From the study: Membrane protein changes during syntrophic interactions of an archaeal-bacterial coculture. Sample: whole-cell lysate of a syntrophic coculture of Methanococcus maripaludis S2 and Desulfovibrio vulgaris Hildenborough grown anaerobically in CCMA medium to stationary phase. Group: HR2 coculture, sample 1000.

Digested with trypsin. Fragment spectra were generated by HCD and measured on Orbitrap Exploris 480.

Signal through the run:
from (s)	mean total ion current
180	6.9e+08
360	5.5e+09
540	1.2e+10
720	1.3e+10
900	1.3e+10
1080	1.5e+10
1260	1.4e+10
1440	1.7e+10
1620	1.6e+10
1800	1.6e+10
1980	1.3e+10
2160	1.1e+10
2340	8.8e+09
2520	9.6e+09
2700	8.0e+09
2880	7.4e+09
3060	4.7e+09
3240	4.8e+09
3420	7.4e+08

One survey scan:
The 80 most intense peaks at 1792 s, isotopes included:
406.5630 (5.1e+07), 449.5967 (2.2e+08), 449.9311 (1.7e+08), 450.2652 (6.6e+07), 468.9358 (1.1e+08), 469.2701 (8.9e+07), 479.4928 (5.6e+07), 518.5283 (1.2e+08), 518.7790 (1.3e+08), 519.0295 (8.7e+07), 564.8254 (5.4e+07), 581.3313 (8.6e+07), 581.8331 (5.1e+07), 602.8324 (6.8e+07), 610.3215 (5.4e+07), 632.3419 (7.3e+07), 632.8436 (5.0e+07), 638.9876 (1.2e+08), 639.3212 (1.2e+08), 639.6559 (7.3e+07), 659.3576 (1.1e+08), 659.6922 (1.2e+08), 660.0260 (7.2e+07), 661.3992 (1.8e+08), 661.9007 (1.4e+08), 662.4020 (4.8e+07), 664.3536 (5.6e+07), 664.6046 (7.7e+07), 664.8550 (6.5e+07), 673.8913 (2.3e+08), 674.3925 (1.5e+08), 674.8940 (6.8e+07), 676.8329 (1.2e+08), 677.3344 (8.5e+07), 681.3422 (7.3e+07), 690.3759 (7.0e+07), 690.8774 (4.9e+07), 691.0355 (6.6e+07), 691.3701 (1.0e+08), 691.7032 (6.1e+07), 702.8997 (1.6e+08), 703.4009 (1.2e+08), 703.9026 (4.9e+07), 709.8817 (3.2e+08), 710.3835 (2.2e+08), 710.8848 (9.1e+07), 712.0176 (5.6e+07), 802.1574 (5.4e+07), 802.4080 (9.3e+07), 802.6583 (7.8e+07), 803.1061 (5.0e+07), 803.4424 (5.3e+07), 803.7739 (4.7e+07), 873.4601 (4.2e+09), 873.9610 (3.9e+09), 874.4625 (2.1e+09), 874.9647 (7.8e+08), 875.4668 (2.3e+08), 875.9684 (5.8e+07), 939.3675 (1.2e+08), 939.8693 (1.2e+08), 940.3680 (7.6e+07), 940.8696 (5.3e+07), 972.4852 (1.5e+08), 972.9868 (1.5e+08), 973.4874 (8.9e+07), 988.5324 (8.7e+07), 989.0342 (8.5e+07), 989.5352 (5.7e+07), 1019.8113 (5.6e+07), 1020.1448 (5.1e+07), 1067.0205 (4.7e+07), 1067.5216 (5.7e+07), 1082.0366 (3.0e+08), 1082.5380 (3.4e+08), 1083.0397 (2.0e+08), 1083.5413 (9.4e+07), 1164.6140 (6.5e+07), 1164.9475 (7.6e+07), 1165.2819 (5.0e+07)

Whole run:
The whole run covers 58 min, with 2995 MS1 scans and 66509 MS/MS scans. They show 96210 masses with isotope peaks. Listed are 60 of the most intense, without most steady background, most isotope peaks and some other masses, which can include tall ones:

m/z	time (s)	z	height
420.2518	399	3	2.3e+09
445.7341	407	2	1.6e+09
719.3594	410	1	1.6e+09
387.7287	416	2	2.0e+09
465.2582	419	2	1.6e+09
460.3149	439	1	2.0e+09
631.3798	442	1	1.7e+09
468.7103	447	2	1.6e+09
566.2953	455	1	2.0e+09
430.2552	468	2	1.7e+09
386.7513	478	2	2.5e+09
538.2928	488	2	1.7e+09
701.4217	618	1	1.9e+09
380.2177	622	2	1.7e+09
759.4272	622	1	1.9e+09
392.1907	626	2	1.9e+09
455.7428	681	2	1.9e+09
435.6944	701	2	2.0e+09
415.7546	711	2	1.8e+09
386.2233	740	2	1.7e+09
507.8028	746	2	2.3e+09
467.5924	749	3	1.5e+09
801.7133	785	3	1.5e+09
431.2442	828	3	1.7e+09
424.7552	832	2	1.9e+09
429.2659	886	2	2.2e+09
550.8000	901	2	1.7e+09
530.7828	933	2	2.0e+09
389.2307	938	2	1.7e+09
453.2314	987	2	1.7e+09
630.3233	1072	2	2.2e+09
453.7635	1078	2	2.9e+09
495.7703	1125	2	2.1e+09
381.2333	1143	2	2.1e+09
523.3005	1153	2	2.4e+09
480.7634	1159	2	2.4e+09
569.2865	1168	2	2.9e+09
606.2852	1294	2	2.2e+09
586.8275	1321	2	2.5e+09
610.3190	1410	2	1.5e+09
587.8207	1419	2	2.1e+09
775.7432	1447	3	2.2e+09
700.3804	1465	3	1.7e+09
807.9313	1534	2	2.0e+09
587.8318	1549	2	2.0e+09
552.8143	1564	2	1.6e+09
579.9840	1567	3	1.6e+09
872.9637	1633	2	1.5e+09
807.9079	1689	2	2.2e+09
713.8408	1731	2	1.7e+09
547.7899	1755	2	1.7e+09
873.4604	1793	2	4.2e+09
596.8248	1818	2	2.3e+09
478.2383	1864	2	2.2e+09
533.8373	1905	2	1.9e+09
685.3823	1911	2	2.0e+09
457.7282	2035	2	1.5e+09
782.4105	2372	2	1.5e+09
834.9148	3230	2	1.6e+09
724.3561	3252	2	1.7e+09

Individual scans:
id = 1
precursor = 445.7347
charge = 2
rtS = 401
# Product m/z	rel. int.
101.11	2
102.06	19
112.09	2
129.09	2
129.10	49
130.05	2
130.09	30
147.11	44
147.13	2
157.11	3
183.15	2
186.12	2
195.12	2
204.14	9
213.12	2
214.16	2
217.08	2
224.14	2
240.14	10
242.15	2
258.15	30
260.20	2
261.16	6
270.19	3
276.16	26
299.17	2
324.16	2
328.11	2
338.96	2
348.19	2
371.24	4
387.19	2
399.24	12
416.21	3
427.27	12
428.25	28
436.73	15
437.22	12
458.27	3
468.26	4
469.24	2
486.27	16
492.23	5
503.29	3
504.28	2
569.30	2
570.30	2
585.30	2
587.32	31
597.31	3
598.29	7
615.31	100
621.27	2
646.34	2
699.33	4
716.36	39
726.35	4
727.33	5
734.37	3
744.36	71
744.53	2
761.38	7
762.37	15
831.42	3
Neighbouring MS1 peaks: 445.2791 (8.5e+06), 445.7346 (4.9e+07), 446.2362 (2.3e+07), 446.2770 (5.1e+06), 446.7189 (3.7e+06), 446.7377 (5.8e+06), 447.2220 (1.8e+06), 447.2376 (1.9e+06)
Peak assignments:
b5 615.31
b6 744.36
y1-H2O 129.10
y1 147.11
a6 716.36
a5 587.32
y2-H2O 258.15
y1-NH3 130.09
y2 276.16
imm. E 102.06
b4 486.27
p-H2O 2+ 436.73
b3 399.24
p-NH3 2+ 437.22
b5-NH3 598.29
y4 492.23
b6-NH3 727.33
b6-H2O 726.35
a3 371.24
b4-H2O 468.26
a4 458.27
b5-H2O 597.31
b2 270.19
b4-NH3 469.24
y5 621.27
internal ES 217.08
imm. K 101.11
imm. R-NH3 112.09
y3-H2O 387.19
Peptide call: RLESEEK, probability 0.99
From: Co-chaperonin GroES (groES, Q72AL5, Nitratidesulfovibrio vulgaris)

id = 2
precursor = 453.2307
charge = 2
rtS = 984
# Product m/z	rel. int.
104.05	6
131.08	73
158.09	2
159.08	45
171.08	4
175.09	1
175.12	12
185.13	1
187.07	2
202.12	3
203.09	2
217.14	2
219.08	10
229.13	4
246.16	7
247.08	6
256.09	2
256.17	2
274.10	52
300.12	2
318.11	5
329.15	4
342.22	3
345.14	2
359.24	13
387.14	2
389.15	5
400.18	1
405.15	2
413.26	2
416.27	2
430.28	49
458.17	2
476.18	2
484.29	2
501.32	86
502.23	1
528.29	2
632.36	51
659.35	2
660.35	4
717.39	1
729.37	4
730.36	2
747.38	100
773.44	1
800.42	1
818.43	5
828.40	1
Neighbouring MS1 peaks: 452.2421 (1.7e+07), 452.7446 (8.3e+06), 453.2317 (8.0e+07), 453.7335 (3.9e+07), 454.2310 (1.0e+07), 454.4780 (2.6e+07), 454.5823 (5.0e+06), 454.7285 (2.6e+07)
Peak assignments:
y7 747.38
y5 501.32
a2 131.08
b3 274.10
y6 632.36
y4 430.28
b2 159.08
y3 359.24
y1 175.12
internal DM-CO 219.08
y2 246.16
imm. M 104.05
internal DM 247.08
internal ADM 318.11
internal ADMA 389.15
y8 818.43
y2-NH3 229.13
y7-H2O 729.37
y3-NH3 342.22
y7-NH3 730.36
b4 405.15
b5-H2O 458.17
y1-NH3 158.09
y5-NH3 484.29
internal AD 187.07
b4-H2O 387.14
b3-H2O 256.09
internal MA 203.09
internal AAL 256.17
b5 476.18
y4-NH3 413.26
internal AL 185.13
internal MA-CO 175.09
y8-H2O 800.42
Peptide call: SADMAALAR, probability 0.99
From: Peptidoglycan-associated lipoprotein (pal, Q726K3, Nitratidesulfovibrio vulgaris)

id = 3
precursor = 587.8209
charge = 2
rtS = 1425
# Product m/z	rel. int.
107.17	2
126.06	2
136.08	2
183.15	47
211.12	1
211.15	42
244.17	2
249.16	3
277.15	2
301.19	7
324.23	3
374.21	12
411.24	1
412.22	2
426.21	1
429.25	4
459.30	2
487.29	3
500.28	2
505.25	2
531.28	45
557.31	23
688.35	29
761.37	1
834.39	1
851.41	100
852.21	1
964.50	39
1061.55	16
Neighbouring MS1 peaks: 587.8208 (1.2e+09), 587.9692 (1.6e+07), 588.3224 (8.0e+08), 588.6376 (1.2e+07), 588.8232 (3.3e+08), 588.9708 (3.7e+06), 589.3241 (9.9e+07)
Peak assignments:
y8 851.41
a2 183.15
y10 2+ 531.28
b2 211.15
y9 964.50
y7 688.35
y6 557.31
y10 1061.55
internal PIY 374.21
y3 301.19
y4 429.25
b3 324.23
b4 487.29
internal IY-CO 249.16
y5 500.28
y4-NH3 412.22
y2 244.17
imm. Y 136.08
internal PIYM 505.25
a4 459.30
internal IY 277.15
y8-NH3 834.39
y8 2+ 426.21
y4-H2O 411.24
Peptide call: IPIYMGAQGPK, probability 0.99
From: 5,10-methylenetetrahydromethanopterin reductase (mer, Q6M159, Methanococcus maripaludis)

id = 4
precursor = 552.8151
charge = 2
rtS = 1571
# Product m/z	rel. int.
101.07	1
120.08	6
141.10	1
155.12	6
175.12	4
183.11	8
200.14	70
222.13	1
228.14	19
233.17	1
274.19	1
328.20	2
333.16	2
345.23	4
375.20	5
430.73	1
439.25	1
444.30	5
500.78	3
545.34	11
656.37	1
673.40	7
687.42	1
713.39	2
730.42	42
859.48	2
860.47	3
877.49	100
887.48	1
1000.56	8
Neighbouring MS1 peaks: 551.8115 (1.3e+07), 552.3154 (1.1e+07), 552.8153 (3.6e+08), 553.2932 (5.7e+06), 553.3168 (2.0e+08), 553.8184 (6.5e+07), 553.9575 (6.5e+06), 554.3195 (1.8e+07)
Peak assignments:
y8 877.49
a2 200.14
y7 730.42
b2 228.14
y5 545.34
y6 673.40
imm. F 120.08
b3 375.20
y4 444.30
y1 175.12
y3 345.23
y8-NH3 860.47
y7-NH3 713.39
y3-NH3 328.20
internal FGQ 333.16
y8-H2O 859.48
imm. Q 101.07
y6-NH3 656.37
y8 2+ 439.25
y8-NH3 2+ 430.73
y2 274.19
Peptide call: NIFGQTVAVR, probability 0.99
From: Pyruvate:ferredoxin oxidoreductase (poR, Q726T1, Nitratidesulfovibrio vulgaris)

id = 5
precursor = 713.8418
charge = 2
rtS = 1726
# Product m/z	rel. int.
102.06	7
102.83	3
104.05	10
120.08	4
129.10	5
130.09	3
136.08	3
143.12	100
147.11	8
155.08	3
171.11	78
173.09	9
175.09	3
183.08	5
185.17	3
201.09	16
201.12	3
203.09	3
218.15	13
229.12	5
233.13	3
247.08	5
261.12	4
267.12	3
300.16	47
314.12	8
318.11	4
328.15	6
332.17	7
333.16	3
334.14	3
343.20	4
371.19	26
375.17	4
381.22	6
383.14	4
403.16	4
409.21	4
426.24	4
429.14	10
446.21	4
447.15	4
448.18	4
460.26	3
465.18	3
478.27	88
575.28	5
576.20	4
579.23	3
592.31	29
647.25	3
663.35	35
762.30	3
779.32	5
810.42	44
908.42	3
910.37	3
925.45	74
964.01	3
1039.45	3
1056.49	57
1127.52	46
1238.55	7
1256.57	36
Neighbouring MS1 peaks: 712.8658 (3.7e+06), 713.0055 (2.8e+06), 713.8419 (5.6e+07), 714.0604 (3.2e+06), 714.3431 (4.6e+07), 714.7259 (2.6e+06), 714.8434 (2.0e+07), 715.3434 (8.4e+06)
Peak assignments:
a2 143.12
y4 478.27
b2 171.11
y8 925.45
y9 1056.49
b3 300.16
y10 1127.52
y7 810.42
y11 1256.57
y6 663.35
y5 592.31
b4 371.19
internal EA 201.09
y2 218.15
imm. M 104.05
internal EA-CO 173.09
y1 147.11
y11-H2O 1238.55
imm. E 102.06
y3 381.22
y1-H2O 129.10
y5-NH3 575.28
internal VE 229.12
internal EA-H2O 183.08
internal MD 247.08
internal ANPY 446.21
imm. F 120.08
internal PY 261.12
internal NPY 375.17
internal AMD 318.11
internal DFAN 448.18
a4 343.20
internal AM-CO 175.09
y2-NH3 201.12
y1-NH3 130.09
internal DFA 334.14
internal PY-CO 233.13
imm. Y 136.08
y9-NH3 1039.45
internal AMDF 465.18
internal AM 203.09
y8-NH3 908.42
y4-H2O 460.26
Peptide call: AVEAMDFANPYAK, probability 0.99
From: F420-dependent methylenetetrahydromethanopterin dehydrogenase (mtd, Q6M099, Methanococcus maripaludis)

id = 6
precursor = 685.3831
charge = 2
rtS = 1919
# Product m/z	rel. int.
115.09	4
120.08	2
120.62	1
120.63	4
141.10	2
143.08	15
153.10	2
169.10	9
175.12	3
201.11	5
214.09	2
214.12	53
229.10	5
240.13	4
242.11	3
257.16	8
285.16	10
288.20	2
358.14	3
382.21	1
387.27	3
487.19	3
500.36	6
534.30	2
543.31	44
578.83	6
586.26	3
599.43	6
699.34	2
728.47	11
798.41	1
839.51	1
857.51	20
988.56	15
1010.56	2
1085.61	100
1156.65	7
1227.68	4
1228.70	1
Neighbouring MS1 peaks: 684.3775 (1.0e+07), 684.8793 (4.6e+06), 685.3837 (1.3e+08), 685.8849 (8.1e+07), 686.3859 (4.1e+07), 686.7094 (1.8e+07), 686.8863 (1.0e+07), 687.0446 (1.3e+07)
Peak assignments:
y9 1085.61
b3 214.12
y9 2+ 543.31
y7 857.51
b2 143.08
y8 988.56
y6 728.47
b4 285.16
internal AP 169.10
a4 257.16
y10 1156.65
y4 500.36
y5 599.43
y10 2+ 578.83
internal PM 229.10
internal PM-CO 201.11
a2 115.09
y11 1227.68
internal AAP 240.13
internal PME 358.14
y1 175.12
internal PMEE 487.19
y3 387.27
internal PMEEV 586.26
y2 288.20
y9-H2O 2+ 534.30
internal PMEEVI 699.34
internal AP-CO 141.10
y7-H2O 839.51
b5 382.21
Peptide call: AAAAPMEEVIVLR, probability 0.99
From: OmpA family protein (DVU_1422, Q72C62, Nitratidesulfovibrio vulgaris)

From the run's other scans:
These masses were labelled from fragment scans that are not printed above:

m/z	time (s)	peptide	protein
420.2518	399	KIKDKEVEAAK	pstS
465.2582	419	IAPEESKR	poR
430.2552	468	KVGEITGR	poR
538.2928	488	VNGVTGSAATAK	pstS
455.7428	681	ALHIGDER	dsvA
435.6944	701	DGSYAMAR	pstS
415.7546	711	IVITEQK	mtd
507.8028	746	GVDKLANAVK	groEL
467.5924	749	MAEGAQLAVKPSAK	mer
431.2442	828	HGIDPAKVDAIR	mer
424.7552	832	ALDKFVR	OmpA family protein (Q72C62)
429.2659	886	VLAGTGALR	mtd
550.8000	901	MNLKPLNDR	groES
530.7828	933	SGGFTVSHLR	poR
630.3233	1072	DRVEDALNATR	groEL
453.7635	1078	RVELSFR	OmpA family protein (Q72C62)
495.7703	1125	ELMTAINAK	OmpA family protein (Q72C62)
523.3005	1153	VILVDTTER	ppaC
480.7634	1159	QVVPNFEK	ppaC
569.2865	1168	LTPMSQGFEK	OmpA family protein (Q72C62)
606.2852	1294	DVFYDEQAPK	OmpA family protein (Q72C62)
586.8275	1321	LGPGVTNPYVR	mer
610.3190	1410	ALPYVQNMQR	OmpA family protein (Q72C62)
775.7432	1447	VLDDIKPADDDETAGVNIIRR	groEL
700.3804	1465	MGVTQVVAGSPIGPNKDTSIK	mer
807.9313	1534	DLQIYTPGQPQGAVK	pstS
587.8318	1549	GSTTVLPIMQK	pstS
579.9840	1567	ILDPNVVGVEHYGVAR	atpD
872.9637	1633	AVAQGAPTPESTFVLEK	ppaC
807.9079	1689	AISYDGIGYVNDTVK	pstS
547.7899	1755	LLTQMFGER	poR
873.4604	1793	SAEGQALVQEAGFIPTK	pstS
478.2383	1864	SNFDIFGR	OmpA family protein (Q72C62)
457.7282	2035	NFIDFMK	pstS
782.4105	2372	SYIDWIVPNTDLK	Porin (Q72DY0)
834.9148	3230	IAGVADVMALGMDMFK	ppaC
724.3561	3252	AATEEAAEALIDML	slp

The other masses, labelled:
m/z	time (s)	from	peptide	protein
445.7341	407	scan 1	RLESEEK	groES
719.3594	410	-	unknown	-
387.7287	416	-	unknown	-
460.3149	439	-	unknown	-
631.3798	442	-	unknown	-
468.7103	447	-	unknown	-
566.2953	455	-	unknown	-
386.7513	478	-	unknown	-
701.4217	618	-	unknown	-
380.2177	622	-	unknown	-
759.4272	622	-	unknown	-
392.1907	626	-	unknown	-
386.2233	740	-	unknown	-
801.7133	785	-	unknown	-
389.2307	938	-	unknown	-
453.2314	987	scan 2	SADMAALAR	pal
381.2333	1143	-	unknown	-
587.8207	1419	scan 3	IPIYMGAQGPK	mer
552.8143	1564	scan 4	NIFGQTVAVR	poR
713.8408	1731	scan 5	AVEAMDFANPYAK	mtd
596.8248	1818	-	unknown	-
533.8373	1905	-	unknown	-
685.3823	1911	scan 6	AAAAPMEEVIVLR	OmpA family protein (Q72C62)

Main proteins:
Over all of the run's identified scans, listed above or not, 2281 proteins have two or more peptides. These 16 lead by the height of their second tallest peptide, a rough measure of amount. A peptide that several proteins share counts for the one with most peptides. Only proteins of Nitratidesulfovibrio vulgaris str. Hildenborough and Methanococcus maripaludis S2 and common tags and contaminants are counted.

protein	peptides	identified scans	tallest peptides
OmpA family protein (DVU_1422, Q72C62, Nitratidesulfovibrio vulgaris)	49	284	2.9e+09 2.9e+09 2.2e+09
inorganic diphosphatase (ppaC, Q72BJ9, Nitratidesulfovibrio vulgaris)	61	244	2.4e+09 2.4e+09 1.6e+09
Chaperonin GroEL (groEL, Q72AL6, Nitratidesulfovibrio vulgaris)	118	837	2.9e+09 2.3e+09 2.2e+09
Phosphate-binding protein (pstS, Q728X5, Nitratidesulfovibrio vulgaris)	43	274	4.2e+09 2.3e+09 2.2e+09
5,10-methylenetetrahydromethanopterin reductase (mer, Q6M159, Methanococcus maripaludis)	66	331	2.5e+09 2.1e+09 1.7e+09
F420-dependent methylenetetrahydromethanopterin dehydrogenase (mtd, Q6M099, Methanococcus maripaludis)	45	201	2.2e+09 1.8e+09 1.7e+09
Pyruvate:ferredoxin oxidoreductase (poR, Q726T1, Nitratidesulfovibrio vulgaris)	127	485	2.0e+09 1.7e+09 1.7e+09
Co-chaperonin GroES (groES, Q72AL5, Nitratidesulfovibrio vulgaris)	30	82	1.7e+09 1.6e+09 1.2e+09
Archaeal histone A (HMmA, Q6M085, Methanococcus maripaludis)	19	58	2.2e+09 1.5e+09 1.1e+09
Thermosome subunit (groL, A0A2L1CBG1, Methanococcus maripaludis)	86	312	1.5e+09 1.4e+09 1.3e+09
ATP synthase subunit beta (atpD, Q72E04, Nitratidesulfovibrio vulgaris)	51	179	1.6e+09 1.4e+09 8.8e+08
Elongation factor Tu (tuf, Q727D5, Nitratidesulfovibrio vulgaris)	49	171	1.4e+09 1.4e+09 1.3e+09
S-layer protein (slp, Q6M088, Methanococcus maripaludis)	65	316	1.7e+09 1.2e+09 1.2e+09
Porin (DVU_0799, Q72DY0, Nitratidesulfovibrio vulgaris)	47	195	1.5e+09 1.2e+09 1.1e+09
Sulfite reductase, dissimilatory-type subunit beta (dsvB, P45575, Nitratidesulfovibrio vulgaris)	41	172	1.5e+09 1.2e+09 1.0e+09
Peptidoglycan-associated lipoprotein (pal, Q726K3, Nitratidesulfovibrio vulgaris)	20	72	1.7e+09 1.2e+09 6.6e+08

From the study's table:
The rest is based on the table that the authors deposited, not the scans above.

Evolved versus ancestral Desulfovibrio vulgaris and Methanococcus maripaludis cocultures (HR2 line, sample 1000) (rows 1–251 of 1259)

Desulfovibrio vulgaris passes hydrogen or formate to the methanogen Methanococcus maripaludis in a syntrophic partnership. A coculture line designated HR2, propagated from an ancestral coculture, was sampled at a point labelled 1000 and compared with the ancestor. Both partners' proteins are measured together in whole-cell lysates, so a change can reflect regulation, mutation or a shift in how many cells of each species the culture holds.

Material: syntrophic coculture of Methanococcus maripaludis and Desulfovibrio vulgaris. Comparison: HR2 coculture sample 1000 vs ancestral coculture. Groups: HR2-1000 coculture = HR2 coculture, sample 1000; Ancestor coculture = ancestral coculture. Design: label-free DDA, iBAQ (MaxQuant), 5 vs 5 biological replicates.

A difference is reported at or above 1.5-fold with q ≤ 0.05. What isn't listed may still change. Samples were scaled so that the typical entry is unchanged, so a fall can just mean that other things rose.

Of 3040 proteins compared, 599 were higher and 660 lower in “HR2-1000 coculture” than in “Ancestor coculture”.

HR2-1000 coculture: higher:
* Heavy metal translocating P-type ATPase (DVU_2800) from Nitratidesulfovibrio vulgaris [220x, 5/5 agree]
* Uncharacterized protein (DVU_0410) from Nitratidesulfovibrio vulgaris [170x, 5/5 agree]
* Methyl-accepting chemotaxis protein (DVU_1884) from Nitratidesulfovibrio vulgaris [170x, 5/5 agree]
* Phosphate-binding protein (DVU_2667) from Nitratidesulfovibrio vulgaris [120x, 5/5 agree]
* Isethionate sulfite-lyase activating enzyme (iseH) from Nitratidesulfovibrio vulgaris [120x, 5/5 agree]
* Flagellin (DVU_1441) from Nitratidesulfovibrio vulgaris [93x, 5/5 agree]
* Flagellin (DVU_2444) from Nitratidesulfovibrio vulgaris [92x, 5/5 agree]
* Sulfite reductase, dissimilatory-type subunit gamma (dsvC) from Nitratidesulfovibrio vulgaris [79x, 5/5 agree]
* Flagellin (DVU_2082) from Nitratidesulfovibrio vulgaris [50x, 5/5 agree]
* Phosphate-binding protein (pstS) from Nitratidesulfovibrio vulgaris [40x, 5/5 agree]
* F420-dependent formate dehydrogenase 2 subunit alpha (fdhA2) from Methanococcus maripaludis [37x, 5/5 agree]
* EAL domain/GGDEF domain protein (DVU_1959) from Nitratidesulfovibrio vulgaris [35x, 5/5 agree]
* Uncharacterized protein (DVU_1621) from Nitratidesulfovibrio vulgaris [32x, 5/5 agree]
* Iron-sulfur flavoprotein-related (MMP0500) from Methanococcus maripaludis [30x, 5/5 agree]
* Radical SAM domain protein (DVU_3004) from Nitratidesulfovibrio vulgaris [28x, 5/5 agree]
* UPF0597 protein DVU_0440 (DVU_0440) from Nitratidesulfovibrio vulgaris [28x, 5/5 agree]
* Uncharacterized protein (MMP0182) from Methanococcus maripaludis [25x, 5/5 agree]
* Formate acetyltransferase, putative (DVU_2272) from Nitratidesulfovibrio vulgaris [22x, 5/5 agree]
* Flagellar synthesis regulator FleN, putative (DVU_1863) from Nitratidesulfovibrio vulgaris [22x, 5/5 agree]
* Sensory box/GGDEF domain/EAL domain protein (DVU_3064) from Nitratidesulfovibrio vulgaris [19x, 5/5 agree]
* Membrane protein (MMP0792) from Methanococcus maripaludis [19x, 5/5 agree]
* Anti-sigma-28 factor (flgM) from Nitratidesulfovibrio vulgaris [18x, 5/5 agree]
* Methyl-accepting chemotaxis protein (DVU_1962) from Nitratidesulfovibrio vulgaris [18x, 5/5 agree]
* Iron ABC transporter ATPase subunit (MMP1183) from Methanococcus maripaludis [17x, 5/5 agree]
* Flavodoxin (DVU_2680) from Nitratidesulfovibrio vulgaris [17x, 5/5 agree]
* Porin (DVU_0273) from Nitratidesulfovibrio vulgaris [15x, 5/5 agree]
* Phosphate-specific transport system accessory protein PhoU (phoU) from Nitratidesulfovibrio vulgaris [14x, 5/5 agree]
* Conserved hypothetical archaeal protein (MMP1243) from Methanococcus maripaludis [13x, 5/5 agree]
* Phosphate import ATP-binding protein PstB (pstB) from Nitratidesulfovibrio vulgaris [13x, 5/5 agree]
* Conserved domain protein (DVU_1073) from Nitratidesulfovibrio vulgaris [13x, 5/5 agree]
* Formylmethanofuran dehydrogenase, subunit A (fmdA) from Methanococcus maripaludis [12x, 5/5 agree]
* Radical SAM domain protein (DVU_3003) from Nitratidesulfovibrio vulgaris [12x, 5/5 agree]
* ABC transporter ATPase subunit (MMP0272) from Methanococcus maripaludis [12x, 5/5 agree]
* Peptidase, M16 family, putative (DVU_2379) from Nitratidesulfovibrio vulgaris [12x, 5/5 agree]
* NeuB family protein (DVU_3008) from Nitratidesulfovibrio vulgaris [12x, 5/5 agree]
* Histidine kinase (DVU_0013) from Nitratidesulfovibrio vulgaris [12x, 5/5 agree]
* GGDEF domain protein (DVU_1805) from Nitratidesulfovibrio vulgaris [11x, 5/5 agree]
* Aminotransferase, DegT/DnrJ/EryC1/StrS family (DVU_3005) from Nitratidesulfovibrio vulgaris [11x, 5/5 agree]
* Radical SAM domain protein (DVU_3009) from Nitratidesulfovibrio vulgaris [11x, 5/5 agree]
* Phosphoglucomutase/phosphomannomutase (manB) from Methanococcus maripaludis [11x, 5/5 agree]
* Flagellar assembly factor FliW (fliW) from Nitratidesulfovibrio vulgaris [11x, 5/5 agree]
* PRC domain-containing protein (MMP0916) from Methanococcus maripaludis [11x, 5/5 agree]
* Flagellar motor switch protein FliG (fliG) from Nitratidesulfovibrio vulgaris [10x, 5/5 agree]
* Rhodanese-like domain protein (DVU_2752) from Nitratidesulfovibrio vulgaris [10x, 5/5 agree]
* UPF0033 domain-containing protein (DVU_1670) from Nitratidesulfovibrio vulgaris [9.9x, 5/5 agree]
* UDP-3-O-acyl-N-acetylglucosamine deacetylase (lpxC) from Nitratidesulfovibrio vulgaris [9.8x, 5/5 agree]
* Aminotransferase, DegT/DnrJ/EryC1/StrS family (DVU_3010) from Nitratidesulfovibrio vulgaris [9.6x, 5/5 agree]
* Chemotaxis protein methyltransferase (cheR-1) from Nitratidesulfovibrio vulgaris [9.2x, 5/5 agree]
* ABC transporter, periplasmic substrate-binding protein (DVU_0745) from Nitratidesulfovibrio vulgaris [8.9x, 5/5 agree]
* Histidine kinase (DVU_3335) from Nitratidesulfovibrio vulgaris [8.8x, 5/5 agree]
* Polysaccharide biosynthesis protein/methyltransferase, putative (DVU_3006) from Nitratidesulfovibrio vulgaris [8.6x, 5/5 agree]
* WbqC-like family protein (DVU_3011) from Nitratidesulfovibrio vulgaris [8.5x, 5/5 agree]
* Nicotinate-nucleotide pyrophosphorylase [carboxylating] (modD) from Methanococcus maripaludis [8.5x, 5/5 agree]
* Glycosyl transferase, group 2 family protein (DVU_2992) from Nitratidesulfovibrio vulgaris [8.4x, 5/5 agree]
* ABC transporter, periplasmic substrate-binding protein, putative (DVU_0978) from Nitratidesulfovibrio vulgaris [8.2x, 5/5 agree]
* Hemolysin-related protein (DVU_0171) from Nitratidesulfovibrio vulgaris [8x, 4/4 agree]
* C4-type zinc finger protein, DksA/TraR family (DVU_0039) from Nitratidesulfovibrio vulgaris [8x, 5/5 agree]
* Methyltranfer_dom domain-containing protein (MMP1085) from Methanococcus maripaludis [8x, 5/5 agree]
* Molybdenum containing formylmethanofuran dehydrogenase, subunit B (fmdB) from Methanococcus maripaludis [7.8x, 5/5 agree]
* phosphate regulon transcriptional regulator PhoB (Q72D47) from Nitratidesulfovibrio vulgaris [7.8x, 5/5 agree]
* Transcriptional regulator, MarR family (DVU_2799) from Nitratidesulfovibrio vulgaris [7.6x, 5/5 agree]
* Uncharacterized protein (MMP0760) from Methanococcus maripaludis [7.5x, 5/5 agree]
* Heavy metal translocating P-type ATPase (DVU_3332) from Nitratidesulfovibrio vulgaris [7.2x, 5/5 agree]
* 1-aminocyclopropane-1-carboxylate deaminase (DVU_2646) from Nitratidesulfovibrio vulgaris [7.2x, 5/5 agree]
* Methyl-accepting chemotaxis protein, putative (DVU_3035) from Nitratidesulfovibrio vulgaris [7x, 5/5 agree]
* Uncharacterized protein (DVU_2998) from Nitratidesulfovibrio vulgaris [6.9x, 5/5 agree]
* Conserved domain protein (DVU_3002) from Nitratidesulfovibrio vulgaris [6.9x, 5/5 agree]
* Arginine N-succinyltransferase, beta subunit, putative (DVU_1592) from Nitratidesulfovibrio vulgaris [6.9x, 5/5 agree]
* Conserved domain protein (DVU_3001) from Nitratidesulfovibrio vulgaris [6.4x, 5/5 agree]
* Epoxyqueuosine reductase QueG (MMP0438) from Methanococcus maripaludis [6.3x, 4/4 agree]
* ABC transporter, periplasmic substrate-binding protein (DVU_2384) from Nitratidesulfovibrio vulgaris [6.3x, 5/5 agree]
* ABC transporter, ATP-binding protein (DVU_3161) from Nitratidesulfovibrio vulgaris [6.2x, 5/5 agree]
* CutA1 divalent ion tolerance protein Related Protein (MMP1163) from Methanococcus maripaludis [6.2x, 5/5 agree]
* GGDEF domain protein (DVU_1862) from Nitratidesulfovibrio vulgaris [6.2x, 5/5 agree]
* Translational regulator CsrA (csrA) from Nitratidesulfovibrio vulgaris [6.1x, 5/5 agree]
* SAM (And some other nucleotide) binding motif:Generic methyltransferase (MMP1179) from Methanococcus maripaludis [6x, 5/5 agree]
* Phosphoglycerate kinase (pgk) from Methanococcus maripaludis [5.8x, 5/5 agree]
* Conserved domain protein (DVU_3165) from Nitratidesulfovibrio vulgaris [5.7x, 5/5 agree]
* Aminopeptidase domain protein (DVU_1387) from Nitratidesulfovibrio vulgaris [5.6x, 5/5 agree]
* Uncharacterized protein (DVU_1251) from Nitratidesulfovibrio vulgaris [5.5x, 5/5 agree]
* TIGR00266 family protein (MMP0623) from Methanococcus maripaludis [5.5x, 5/5 agree]
* Large ribosomal subunit protein eL37 (rpl37e) from Methanococcus maripaludis [5.5x, 2/2 agree]

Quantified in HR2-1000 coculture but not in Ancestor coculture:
* Flagellar hook protein FlgE (flgE) from Nitratidesulfovibrio vulgaris [5/5 replicates]
* Beta_helix domain-containing protein (MMP0998) from Methanococcus maripaludis [5/5 replicates]
* Flagellar hook-associated protein 1 (DVU_0519) from Nitratidesulfovibrio vulgaris [5/5 replicates]
* Flagellin FlaG, putative (DVU_1442) from Nitratidesulfovibrio vulgaris [5/5 replicates]
* Bifunctional ligase/repressor BirA (birA) from Nitratidesulfovibrio vulgaris [5/5 replicates]
* Probable membrane transporter protein (DVU_2958) from Nitratidesulfovibrio vulgaris [5/5 replicates]
* Flagellar hook protein FlgE (DVU_0307) from Nitratidesulfovibrio vulgaris [5/5 replicates]
* Flagellar basal-body rod protein FlgG (flgG) from Nitratidesulfovibrio vulgaris [5/5 replicates]
* Chemotaxis protein CheW (cheW-3) from Nitratidesulfovibrio vulgaris [5/5 replicates]
* Uncharacterized protein (DVU_1854) from Nitratidesulfovibrio vulgaris [5/5 replicates]
* Phosphate transport system permease protein PstA (DVU_2479) from Nitratidesulfovibrio vulgaris [5/5 replicates]
* Glycosyl transferase, family 2 (MMP0359) from Methanococcus maripaludis [5/5 replicates]
* Conserved domain protein (DVU_3073) from Nitratidesulfovibrio vulgaris [5/5 replicates]
* LUD_dom domain-containing protein (MMP0425) from Methanococcus maripaludis [5/5 replicates]
* Phosphate transport system permease protein (pstC) from Nitratidesulfovibrio vulgaris [5/5 replicates]
* Biotin--protein ligase (birA) from Methanococcus maripaludis [5/5 replicates]
* HesB-like domain (DVU_0359) from Nitratidesulfovibrio vulgaris [5/5 replicates]
* Phosphoribosylglycinamide formyltransferase (purN) from Nitratidesulfovibrio vulgaris [5/5 replicates]
* Lipoprotein, putative (DVU_1339) from Nitratidesulfovibrio vulgaris [5/5 replicates]
* Protein DVU_0532 (DVU_0532) from Nitratidesulfovibrio vulgaris [5/5 replicates]
* Lactamase_B domain-containing protein (MMP0118) from Methanococcus maripaludis [5/5 replicates]
* Uncharacterized protein (MMP0948) from Methanococcus maripaludis [5/5 replicates]
* FlgN family protein (DVU_0518) from Nitratidesulfovibrio vulgaris [5/5 replicates]
* DNA repair protein, HhH-GPD family (DVU_2338) from Nitratidesulfovibrio vulgaris [4/5 replicates]
* ABC transporter, ATP-binding protein (DVU_2380) from Nitratidesulfovibrio vulgaris [5/5 replicates]
* Glycosyl transferase, group 2 family protein (DVU_2994) from Nitratidesulfovibrio vulgaris [5/5 replicates]
* Related to iron-sulfur flavoprotein of Methanosarcina thermophila (MMP0911) from Methanococcus maripaludis [4/5 replicates]
* GAF domain/sensory box/EAL domain protein (DVU_3068) from Nitratidesulfovibrio vulgaris [5/5 replicates]
* Molybdenum ABC transporter, periplasmic molybdenum-binding protein (modA) from Nitratidesulfovibrio vulgaris [5/5 replicates]
* Acetyltransferase related protein (MMP0892) from Methanococcus maripaludis [4/5 replicates]
* Basal-body rod modification protein FlgD (flgD) from Nitratidesulfovibrio vulgaris [5/5 replicates]
* Uncharacterized protein (DVU_0226) from Nitratidesulfovibrio vulgaris [5/5 replicates]
* Isoleucyl-tRNA synthetase related (MMP0377) from Methanococcus maripaludis [4/5 replicates]
* Substrate-binding protein, putative (DVU_0738) from Nitratidesulfovibrio vulgaris [4/5 replicates]
* Flagellar basal-body rod protein, putative (DVU_2893) from Nitratidesulfovibrio vulgaris [5/5 replicates]
* 2-amino-4-hydroxy-6-hydroxymethyldihydropteridine pyrophosphokinase (folK) from Nitratidesulfovibrio vulgaris [5/5 replicates]
* UTP--glucose-1-phosphate uridylyltransferase, putative (DVU_2322) from Nitratidesulfovibrio vulgaris [4/5 replicates]
* N-(5-phosphoribosyl)anthranilate isomerase (trpF-2) from Nitratidesulfovibrio vulgaris [5/5 replicates]
* Uncharacterized protein (MMP1193) from Methanococcus maripaludis [5/5 replicates]
* AAA_15 domain-containing protein (MMP0332) from Methanococcus maripaludis [4/5 replicates]
* Radical SAM core domain-containing protein (MMP1086) from Methanococcus maripaludis [5/5 replicates]
* Precorrin-8X methylmutase CbiC/CobH (cbiC) from Methanococcus maripaludis [4/5 replicates]
* Possible methyltransferase related protein (MMP1717) from Methanococcus maripaludis [4/5 replicates]
* Methyl-accepting chemotaxis protein (DVU_0183) from Nitratidesulfovibrio vulgaris [4/5 replicates]

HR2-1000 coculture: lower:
* Adenylyl-sulphate reductase, alpha subunit (aprA) from Nitratidesulfovibrio vulgaris [8300x, 5/5 agree]
* Catalase (katA) from Nitratidesulfovibrio vulgaris [300x, 5/5 agree]
* Sulfotransferase family protein (DVUA0074) from Nitratidesulfovibrio vulgaris [92x, 2/2 agree]
* Uncharacterized protein (DVUA0108) from Nitratidesulfovibrio vulgaris [75x, 2/2 agree]
* Uncharacterized protein (DVU_0133) from Nitratidesulfovibrio vulgaris [59x, 5/5 agree]
* Hemolysin-type calcium-binding repeat/calx-beta domain protein (DVU_1545) from Nitratidesulfovibrio vulgaris [50x, 5/5 agree]
* CRISPR-associated protein, TM1801 family (DVUA0132) from Nitratidesulfovibrio vulgaris [49x, 5/5 agree]
* Polyferredoxin (MMP0104) from Methanococcus maripaludis [45x, 4/4 agree]
* Uncharacterized protein (DVU_2747) from Nitratidesulfovibrio vulgaris [44x, 5/5 agree]
* Sulfate adenylyltransferase (sat) from Nitratidesulfovibrio vulgaris [37x, 5/5 agree]
* Probable membrane transporter protein (DVU_0132) from Nitratidesulfovibrio vulgaris [33x, 5/5 agree]
* Adenylylsulphate reductase, beta subunit (aprB) from Nitratidesulfovibrio vulgaris [30x, 5/5 agree]
* Heterodisulfide reductase, transmembrane subunit, putative (DVU_0850) from Nitratidesulfovibrio vulgaris [28x, 5/5 agree]
* Methyl-accepting chemotaxis protein (DVU_0645) from Nitratidesulfovibrio vulgaris [23x, 5/5 agree]
* Magnesium transporter MgtE, putative (DVUA0006) from Nitratidesulfovibrio vulgaris [22x, 2/2 agree]
* asparagine synthase (glutamine-hydrolyzing), putative (plasmid) (Q72WL6) from Nitratidesulfovibrio vulgaris [22x, 3/3 agree]
* Prepilin-type N-terminal cleavage/methylation domain-containing protein (DVU_1266) from Nitratidesulfovibrio vulgaris [20x, 4/4 agree]
* Uncharacterized protein (DVU_0851) from Nitratidesulfovibrio vulgaris [18x, 5/5 agree]
* Methyl-accepting chemotaxis protein (DVU_0094) from Nitratidesulfovibrio vulgaris [18x, 5/5 agree]
* HSDR_N_2 domain-containing protein (DVU_2837) from Nitratidesulfovibrio vulgaris [18x, 5/5 agree]
* Cytoplasmic protein (DVU_2026) from Nitratidesulfovibrio vulgaris [18x, 5/5 agree]
* Phosphoadenosine phosphosulfate reductase (MMP1681) from Methanococcus maripaludis [18x, 5/5 agree]
* Methyltransferase related protein (MMP1307) from Methanococcus maripaludis [18x, 5/5 agree]
* Heterodisulfide reductase, putative (DVU_0848) from Nitratidesulfovibrio vulgaris [16x, 5/5 agree]
* Heterodisulfide reductase, iron-sulfur-binding subunit, putative (DVU_0849) from Nitratidesulfovibrio vulgaris [16x, 5/5 agree]
* Shedu protein SduA C-terminal domain-containing protein (MMP0754) from Methanococcus maripaludis [15x, 5/5 agree]
* Transcription elongation factor IIS/RNA polymerase subunit homolog (rpm) from Methanococcus maripaludis [14x, 5/5 agree]
* Uncharacterized protein (DVU_2833) from Nitratidesulfovibrio vulgaris [13x, 4/4 agree]
* Conserved domain protein (DVUA0145) from Nitratidesulfovibrio vulgaris [13x, 5/5 agree]
* Sigma-54 dependent transcriptional regulator (DVUA0100) from Nitratidesulfovibrio vulgaris [13x, 5/5 agree]
* Conserved hypothetical archeal protein (MMP1704) from Methanococcus maripaludis [12x, 5/5 agree]
* YcfA family protein (DVU_1491) from Nitratidesulfovibrio vulgaris [12x, 5/5 agree]
* Energy conserving hydrogenase B large subunit (ehbN) from Methanococcus maripaludis [12x, 5/5 agree]
* Trk system potassium uptake protein A (trkA) from Methanococcus maripaludis [12x, 5/5 agree]
* Uncharacterized protein (MMP0668) from Methanococcus maripaludis [12x, 5/5 agree]
* Capsular polysaccharide transport protein (DVUA0038) from Nitratidesulfovibrio vulgaris [10x, 4/4 agree]
* Ferredoxin (MMP1603) from Methanococcus maripaludis [9.8x, 3/3 agree]
* Phosphoribosylaminoimidazole carboxylase related protein (MMP0809) from Methanococcus maripaludis [9.5x, 5/5 agree]
* Uncharacterized protein (MMP0765) from Methanococcus maripaludis [9.2x, 5/5 agree]
* DnaK suppressor protein, putative (DVU_0878) from Nitratidesulfovibrio vulgaris [9x, 2/2 agree]
* Uracil phosphoribosyltransferase (upp) from Nitratidesulfovibrio vulgaris [9x, 5/5 agree]
* Conserved hypothetical archaeal protein (MMP1720) from Methanococcus maripaludis [8.8x, 5/5 agree]
* Solute-binding protein/glutamate receptor:ATP/GTP-binding site motif A (P-loop):GTP-binding protein, HSR1-related:GTP-binding (MMP1334) from Methanococcus maripaludis [8.7x, 3/3 agree]
* Aminotransferase (Subgroup I) (MMP0096) from Methanococcus maripaludis [8.5x, 5/5 agree]
* Ribonuclease P protein component 3 (rnp3) from Methanococcus maripaludis [8.5x, 3/3 agree]
* DNA-binding response regulator, LuxR family (DVU_2577) from Nitratidesulfovibrio vulgaris [7.6x, 5/5 agree]
* DUF3880 domain-containing protein (DVU_2261) from Nitratidesulfovibrio vulgaris [7.4x, 5/5 agree]
* LL-diaminopimelate aminotransferase (dapL) from Methanococcus maripaludis [7.3x, 5/5 agree]
* chromosomal replication initiator protein DnaA (Q72G59) from Nitratidesulfovibrio vulgaris [7.3x, 2/2 agree]
* S_layer_C domain-containing protein (MMP1493) from Methanococcus maripaludis [7.2x, 5/5 agree]
* Uncharacterized protein (DVU_1541) from Nitratidesulfovibrio vulgaris [6.9x, 5/5 agree]
* Pyridoxal 5'-phosphate synthase subunit PdxT (pdxT) from Methanococcus maripaludis [6.9x, 5/5 agree]
* flagellar basal body-associated protein, putative (Q726C6) from Nitratidesulfovibrio vulgaris [6.8x, 3/3 agree]
* L-lactate permease (DVU_2451) from Nitratidesulfovibrio vulgaris [6.8x, 2/2 agree]
* Uncharacterized protein (DVU_2105) from Nitratidesulfovibrio vulgaris [6.8x, 5/5 agree]
* N5-carboxyaminoimidazole ribonucleotide mutase (purE) from Methanococcus maripaludis [6.6x, 5/5 agree]
* Histidine kinase (DVU_0540) from Nitratidesulfovibrio vulgaris [6.6x, 3/3 agree]
* DNA polymerase, beta-like region (MMP1230) from Methanococcus maripaludis [6.5x, 5/5 agree]
* Phosphoribosyl-ATP pyrophosphatase (hisE) from Methanococcus maripaludis [6.5x, 5/5 agree]
* Conserved archaeal protein (MMP0083) from Methanococcus maripaludis [6.5x, 5/5 agree]
* Uncharacterized protein (DVU_2440) from Nitratidesulfovibrio vulgaris [6.4x, 5/5 agree]
* Conserved hypothetical archaeal protein (MMP0591) from Methanococcus maripaludis [6.4x, 5/5 agree]
* Indole-3-glycerol phosphate synthase (trpC) from Methanococcus maripaludis [6.4x, 2/2 agree]
* DNA primase DnaG (dnaG) from Methanococcus maripaludis [6.3x, 5/5 agree]
* Carbonic anhydrase (Gamma family Zn(II)-dependent enzymes) (MMP0049) from Methanococcus maripaludis [6.1x, 5/5 agree]
* Precorrin-6x reductase CbiJ/CobK (cbiJ) from Methanococcus maripaludis [6x, 4/4 agree]
* DNA-directed RNA polymerase, subunit K (rpoK) from Methanococcus maripaludis [6x, 5/5 agree]
* Histidine--tRNA ligase (hisS) from Methanococcus maripaludis [6x, 5/5 agree]
* Uncharacterized protein (MMP0884) from Methanococcus maripaludis [6x, 5/5 agree]
* DNA-binding protein HU (hup-4) from Nitratidesulfovibrio vulgaris [5.9x, 5/5 agree]
* Adenylyl-sulfate kinase (cysC) from Nitratidesulfovibrio vulgaris [5.9x, 4/4 agree]
* tRNA uridine(34) acetyltransferase (hat) from Methanococcus maripaludis [5.9x, 4/4 agree]
* 3-isopropylmalate dehydratase large subunit (leuC) from Nitratidesulfovibrio vulgaris [5.8x, 5/5 agree]
* S_layer_C domain-containing protein (MMP0814) from Methanococcus maripaludis [5.8x, 5/5 agree]
* Conserved hypothetical archaeal protein (MMP1025) from Methanococcus maripaludis [5.8x, 5/5 agree]
* Glycosyl transferase, group 1 family protein (DVUA0072) from Nitratidesulfovibrio vulgaris [5.7x, 5/5 agree]
* Probable transaldolase (tal) from Methanococcus maripaludis [5.7x, 5/5 agree]
* Beta-lactamase-like:ATP/GTP-binding site motif A (P-loop) (MMP1381) from Methanococcus maripaludis [5.6x, 5/5 agree]
* HEPN domain-containing protein (MMP0531) from Methanococcus maripaludis [5.6x, 4/4 agree]
* UPF0179 protein MMP1679 (MMP1679) from Methanococcus maripaludis [5.6x, 5/5 agree]
* DUF4352 domain-containing protein (MMP0181) from Methanococcus maripaludis [5.6x, 3/3 agree]
* Ferredoxin (MMP1358) from Methanococcus maripaludis [5.5x, 5/5 agree]

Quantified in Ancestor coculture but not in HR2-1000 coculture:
* Tetratricopeptide repeat protein (DVUA0116) from Nitratidesulfovibrio vulgaris [5/5 replicates]
* Bacterial extracellular solute-binding protein, family 3 (DVU_2615) from Nitratidesulfovibrio vulgaris [4/5 replicates]
* Type III secretion system chaperone, LcrH/SycD family (DVUA0109) from Nitratidesulfovibrio vulgaris [5/5 replicates]
* Acetolactate synthase (ilvB-1) from Nitratidesulfovibrio vulgaris [5/5 replicates]
* HTH cro/C1-type domain-containing protein (DVU_2836) from Nitratidesulfovibrio vulgaris [5/5 replicates]
* Type III secretion system target, YopB family (DVUA0110) from Nitratidesulfovibrio vulgaris [5/5 replicates]
* Membrane protein, putative (DVU_1534) from Nitratidesulfovibrio vulgaris [5/5 replicates]
* Glycosyl transferase, group 1/2 family protein (DVUA0071) from Nitratidesulfovibrio vulgaris [5/5 replicates]
* Uncharacterized protein (DVUA0114) from Nitratidesulfovibrio vulgaris [5/5 replicates]
* Acetolactate synthase (DVU_0361) from Nitratidesulfovibrio vulgaris [5/5 replicates]
* Transcriptional regulator, ArsR family member (MMP0637) from Methanococcus maripaludis [5/5 replicates]
* Radical SAM domain protein (DVUA0097) from Nitratidesulfovibrio vulgaris [5/5 replicates]
* Type 3 secretion system secretin (sctC) from Nitratidesulfovibrio vulgaris [5/5 replicates]
* Putative cobalt transport protein CbiM (cbiM) from Methanococcus maripaludis [5/5 replicates]
* AzlC family protein (DVU_0031) from Nitratidesulfovibrio vulgaris [5/5 replicates]
* DUF434 domain-containing protein (MMP0211) from Methanococcus maripaludis [5/5 replicates]
* Flagella accessory protein E (flaE) from Methanococcus maripaludis [4/5 replicates]
* Thiamine_BP domain-containing protein (DVU_1218) from Nitratidesulfovibrio vulgaris [5/5 replicates]
* Type III secretion protein, YscD family (DVUA0113) from Nitratidesulfovibrio vulgaris [5/5 replicates]
* Anti-sigma factor antagonist (DVUA0123) from Nitratidesulfovibrio vulgaris [5/5 replicates]
* Uncharacterized protein (DVU_0882) from Nitratidesulfovibrio vulgaris [4/5 replicates]
* 4-phosphopantoate--beta-alanine ligase (MMP1306) from Methanococcus maripaludis [5/5 replicates]
* Probable inosine/xanthosine triphosphatase (MMP0390) from Methanococcus maripaludis [4/5 replicates]
* SAM (And some other nucleotide) binding motif:N-6 Adenine-specific DNA methylase (MMP0685) from Methanococcus maripaludis [4/5 replicates]
* High-affinity branched-chain amino acid ABC transporter, ATP-binding protein (livF) from Nitratidesulfovibrio vulgaris [5/5 replicates]
* Conserved hypothetical archaeal protein (MMP1065) from Methanococcus maripaludis [4/5 replicates]
* DNA-binding protein HU, putative (DVUA0004) from Nitratidesulfovibrio vulgaris [4/5 replicates]
* TVP38/TMEM64 family membrane protein (DVU_1036) from Nitratidesulfovibrio vulgaris [4/5 replicates]
* Na+/Pi-cotransporter related protein (MMP0666) from Methanococcus maripaludis [5/5 replicates]
* Antitoxin SocA-like Panacea domain-containing protein (DVU_2839) from Nitratidesulfovibrio vulgaris [5/5 replicates]
* Radical SAM core domain-containing protein (MMP0017) from Methanococcus maripaludis [4/5 replicates]
* Amino acid ABC-type transporter related protein (MMP1225) from Methanococcus maripaludis [4/5 replicates]
* Type III secretion system protein, YscR family (DVUA0122) from Nitratidesulfovibrio vulgaris [5/5 replicates]
* CRISPR-associated protein, CT1134 family (DVUA0130) from Nitratidesulfovibrio vulgaris [5/5 replicates]
* Helix-hairpin-helix motif:DEAD/DEAH box helicase:Helicase, C-terminal:Helix-hairpin-helix DNA-binding, class 1:ERCC4 domain (MMP1395) from Methanococcus maripaludis [5/5 replicates]
* STAS domain protein (DVU_0612) from Nitratidesulfovibrio vulgaris [5/5 replicates]
* Probable molybdenum cofactor guanylyltransferase (mobA) from Methanococcus maripaludis [5/5 replicates]
* Pyruvate ferredoxin/flavodoxin oxidoreductase family protein (DVU_0374) from Nitratidesulfovibrio vulgaris [4/5 replicates]
* ATP_bind_3 domain-containing protein (MMP1353) from Methanococcus maripaludis [4/5 replicates]
* High-affinity branched chain amino acid ABC transporter, ATP-binding protein (livG) from Nitratidesulfovibrio vulgaris [4/5 replicates]
* Adaptin_N domain-containing protein (MMP1665) from Methanococcus maripaludis [4/5 replicates]
* Uncharacterized protein (DVU_2397) from Nitratidesulfovibrio vulgaris [4/5 replicates]
* Glycosyl transferase, group 1/2 family protein (DVUA0081) from Nitratidesulfovibrio vulgaris [4/5 replicates]

Adenylyl-sulfate reductase alpha falls by several thousandfold, together with its beta subunit and sulfate adenylyltransferase, pointing to reduced investment in sulfate respiration by the bacterium. Phosphate uptake components rise or appear: phosphate-binding proteins, PstB, PhoU and the PstA permease. Flagellar proteins and several chemotaxis proteins also increase, while many proteins from the bacterium's DVUA-tagged megaplasmid are lower or not detected.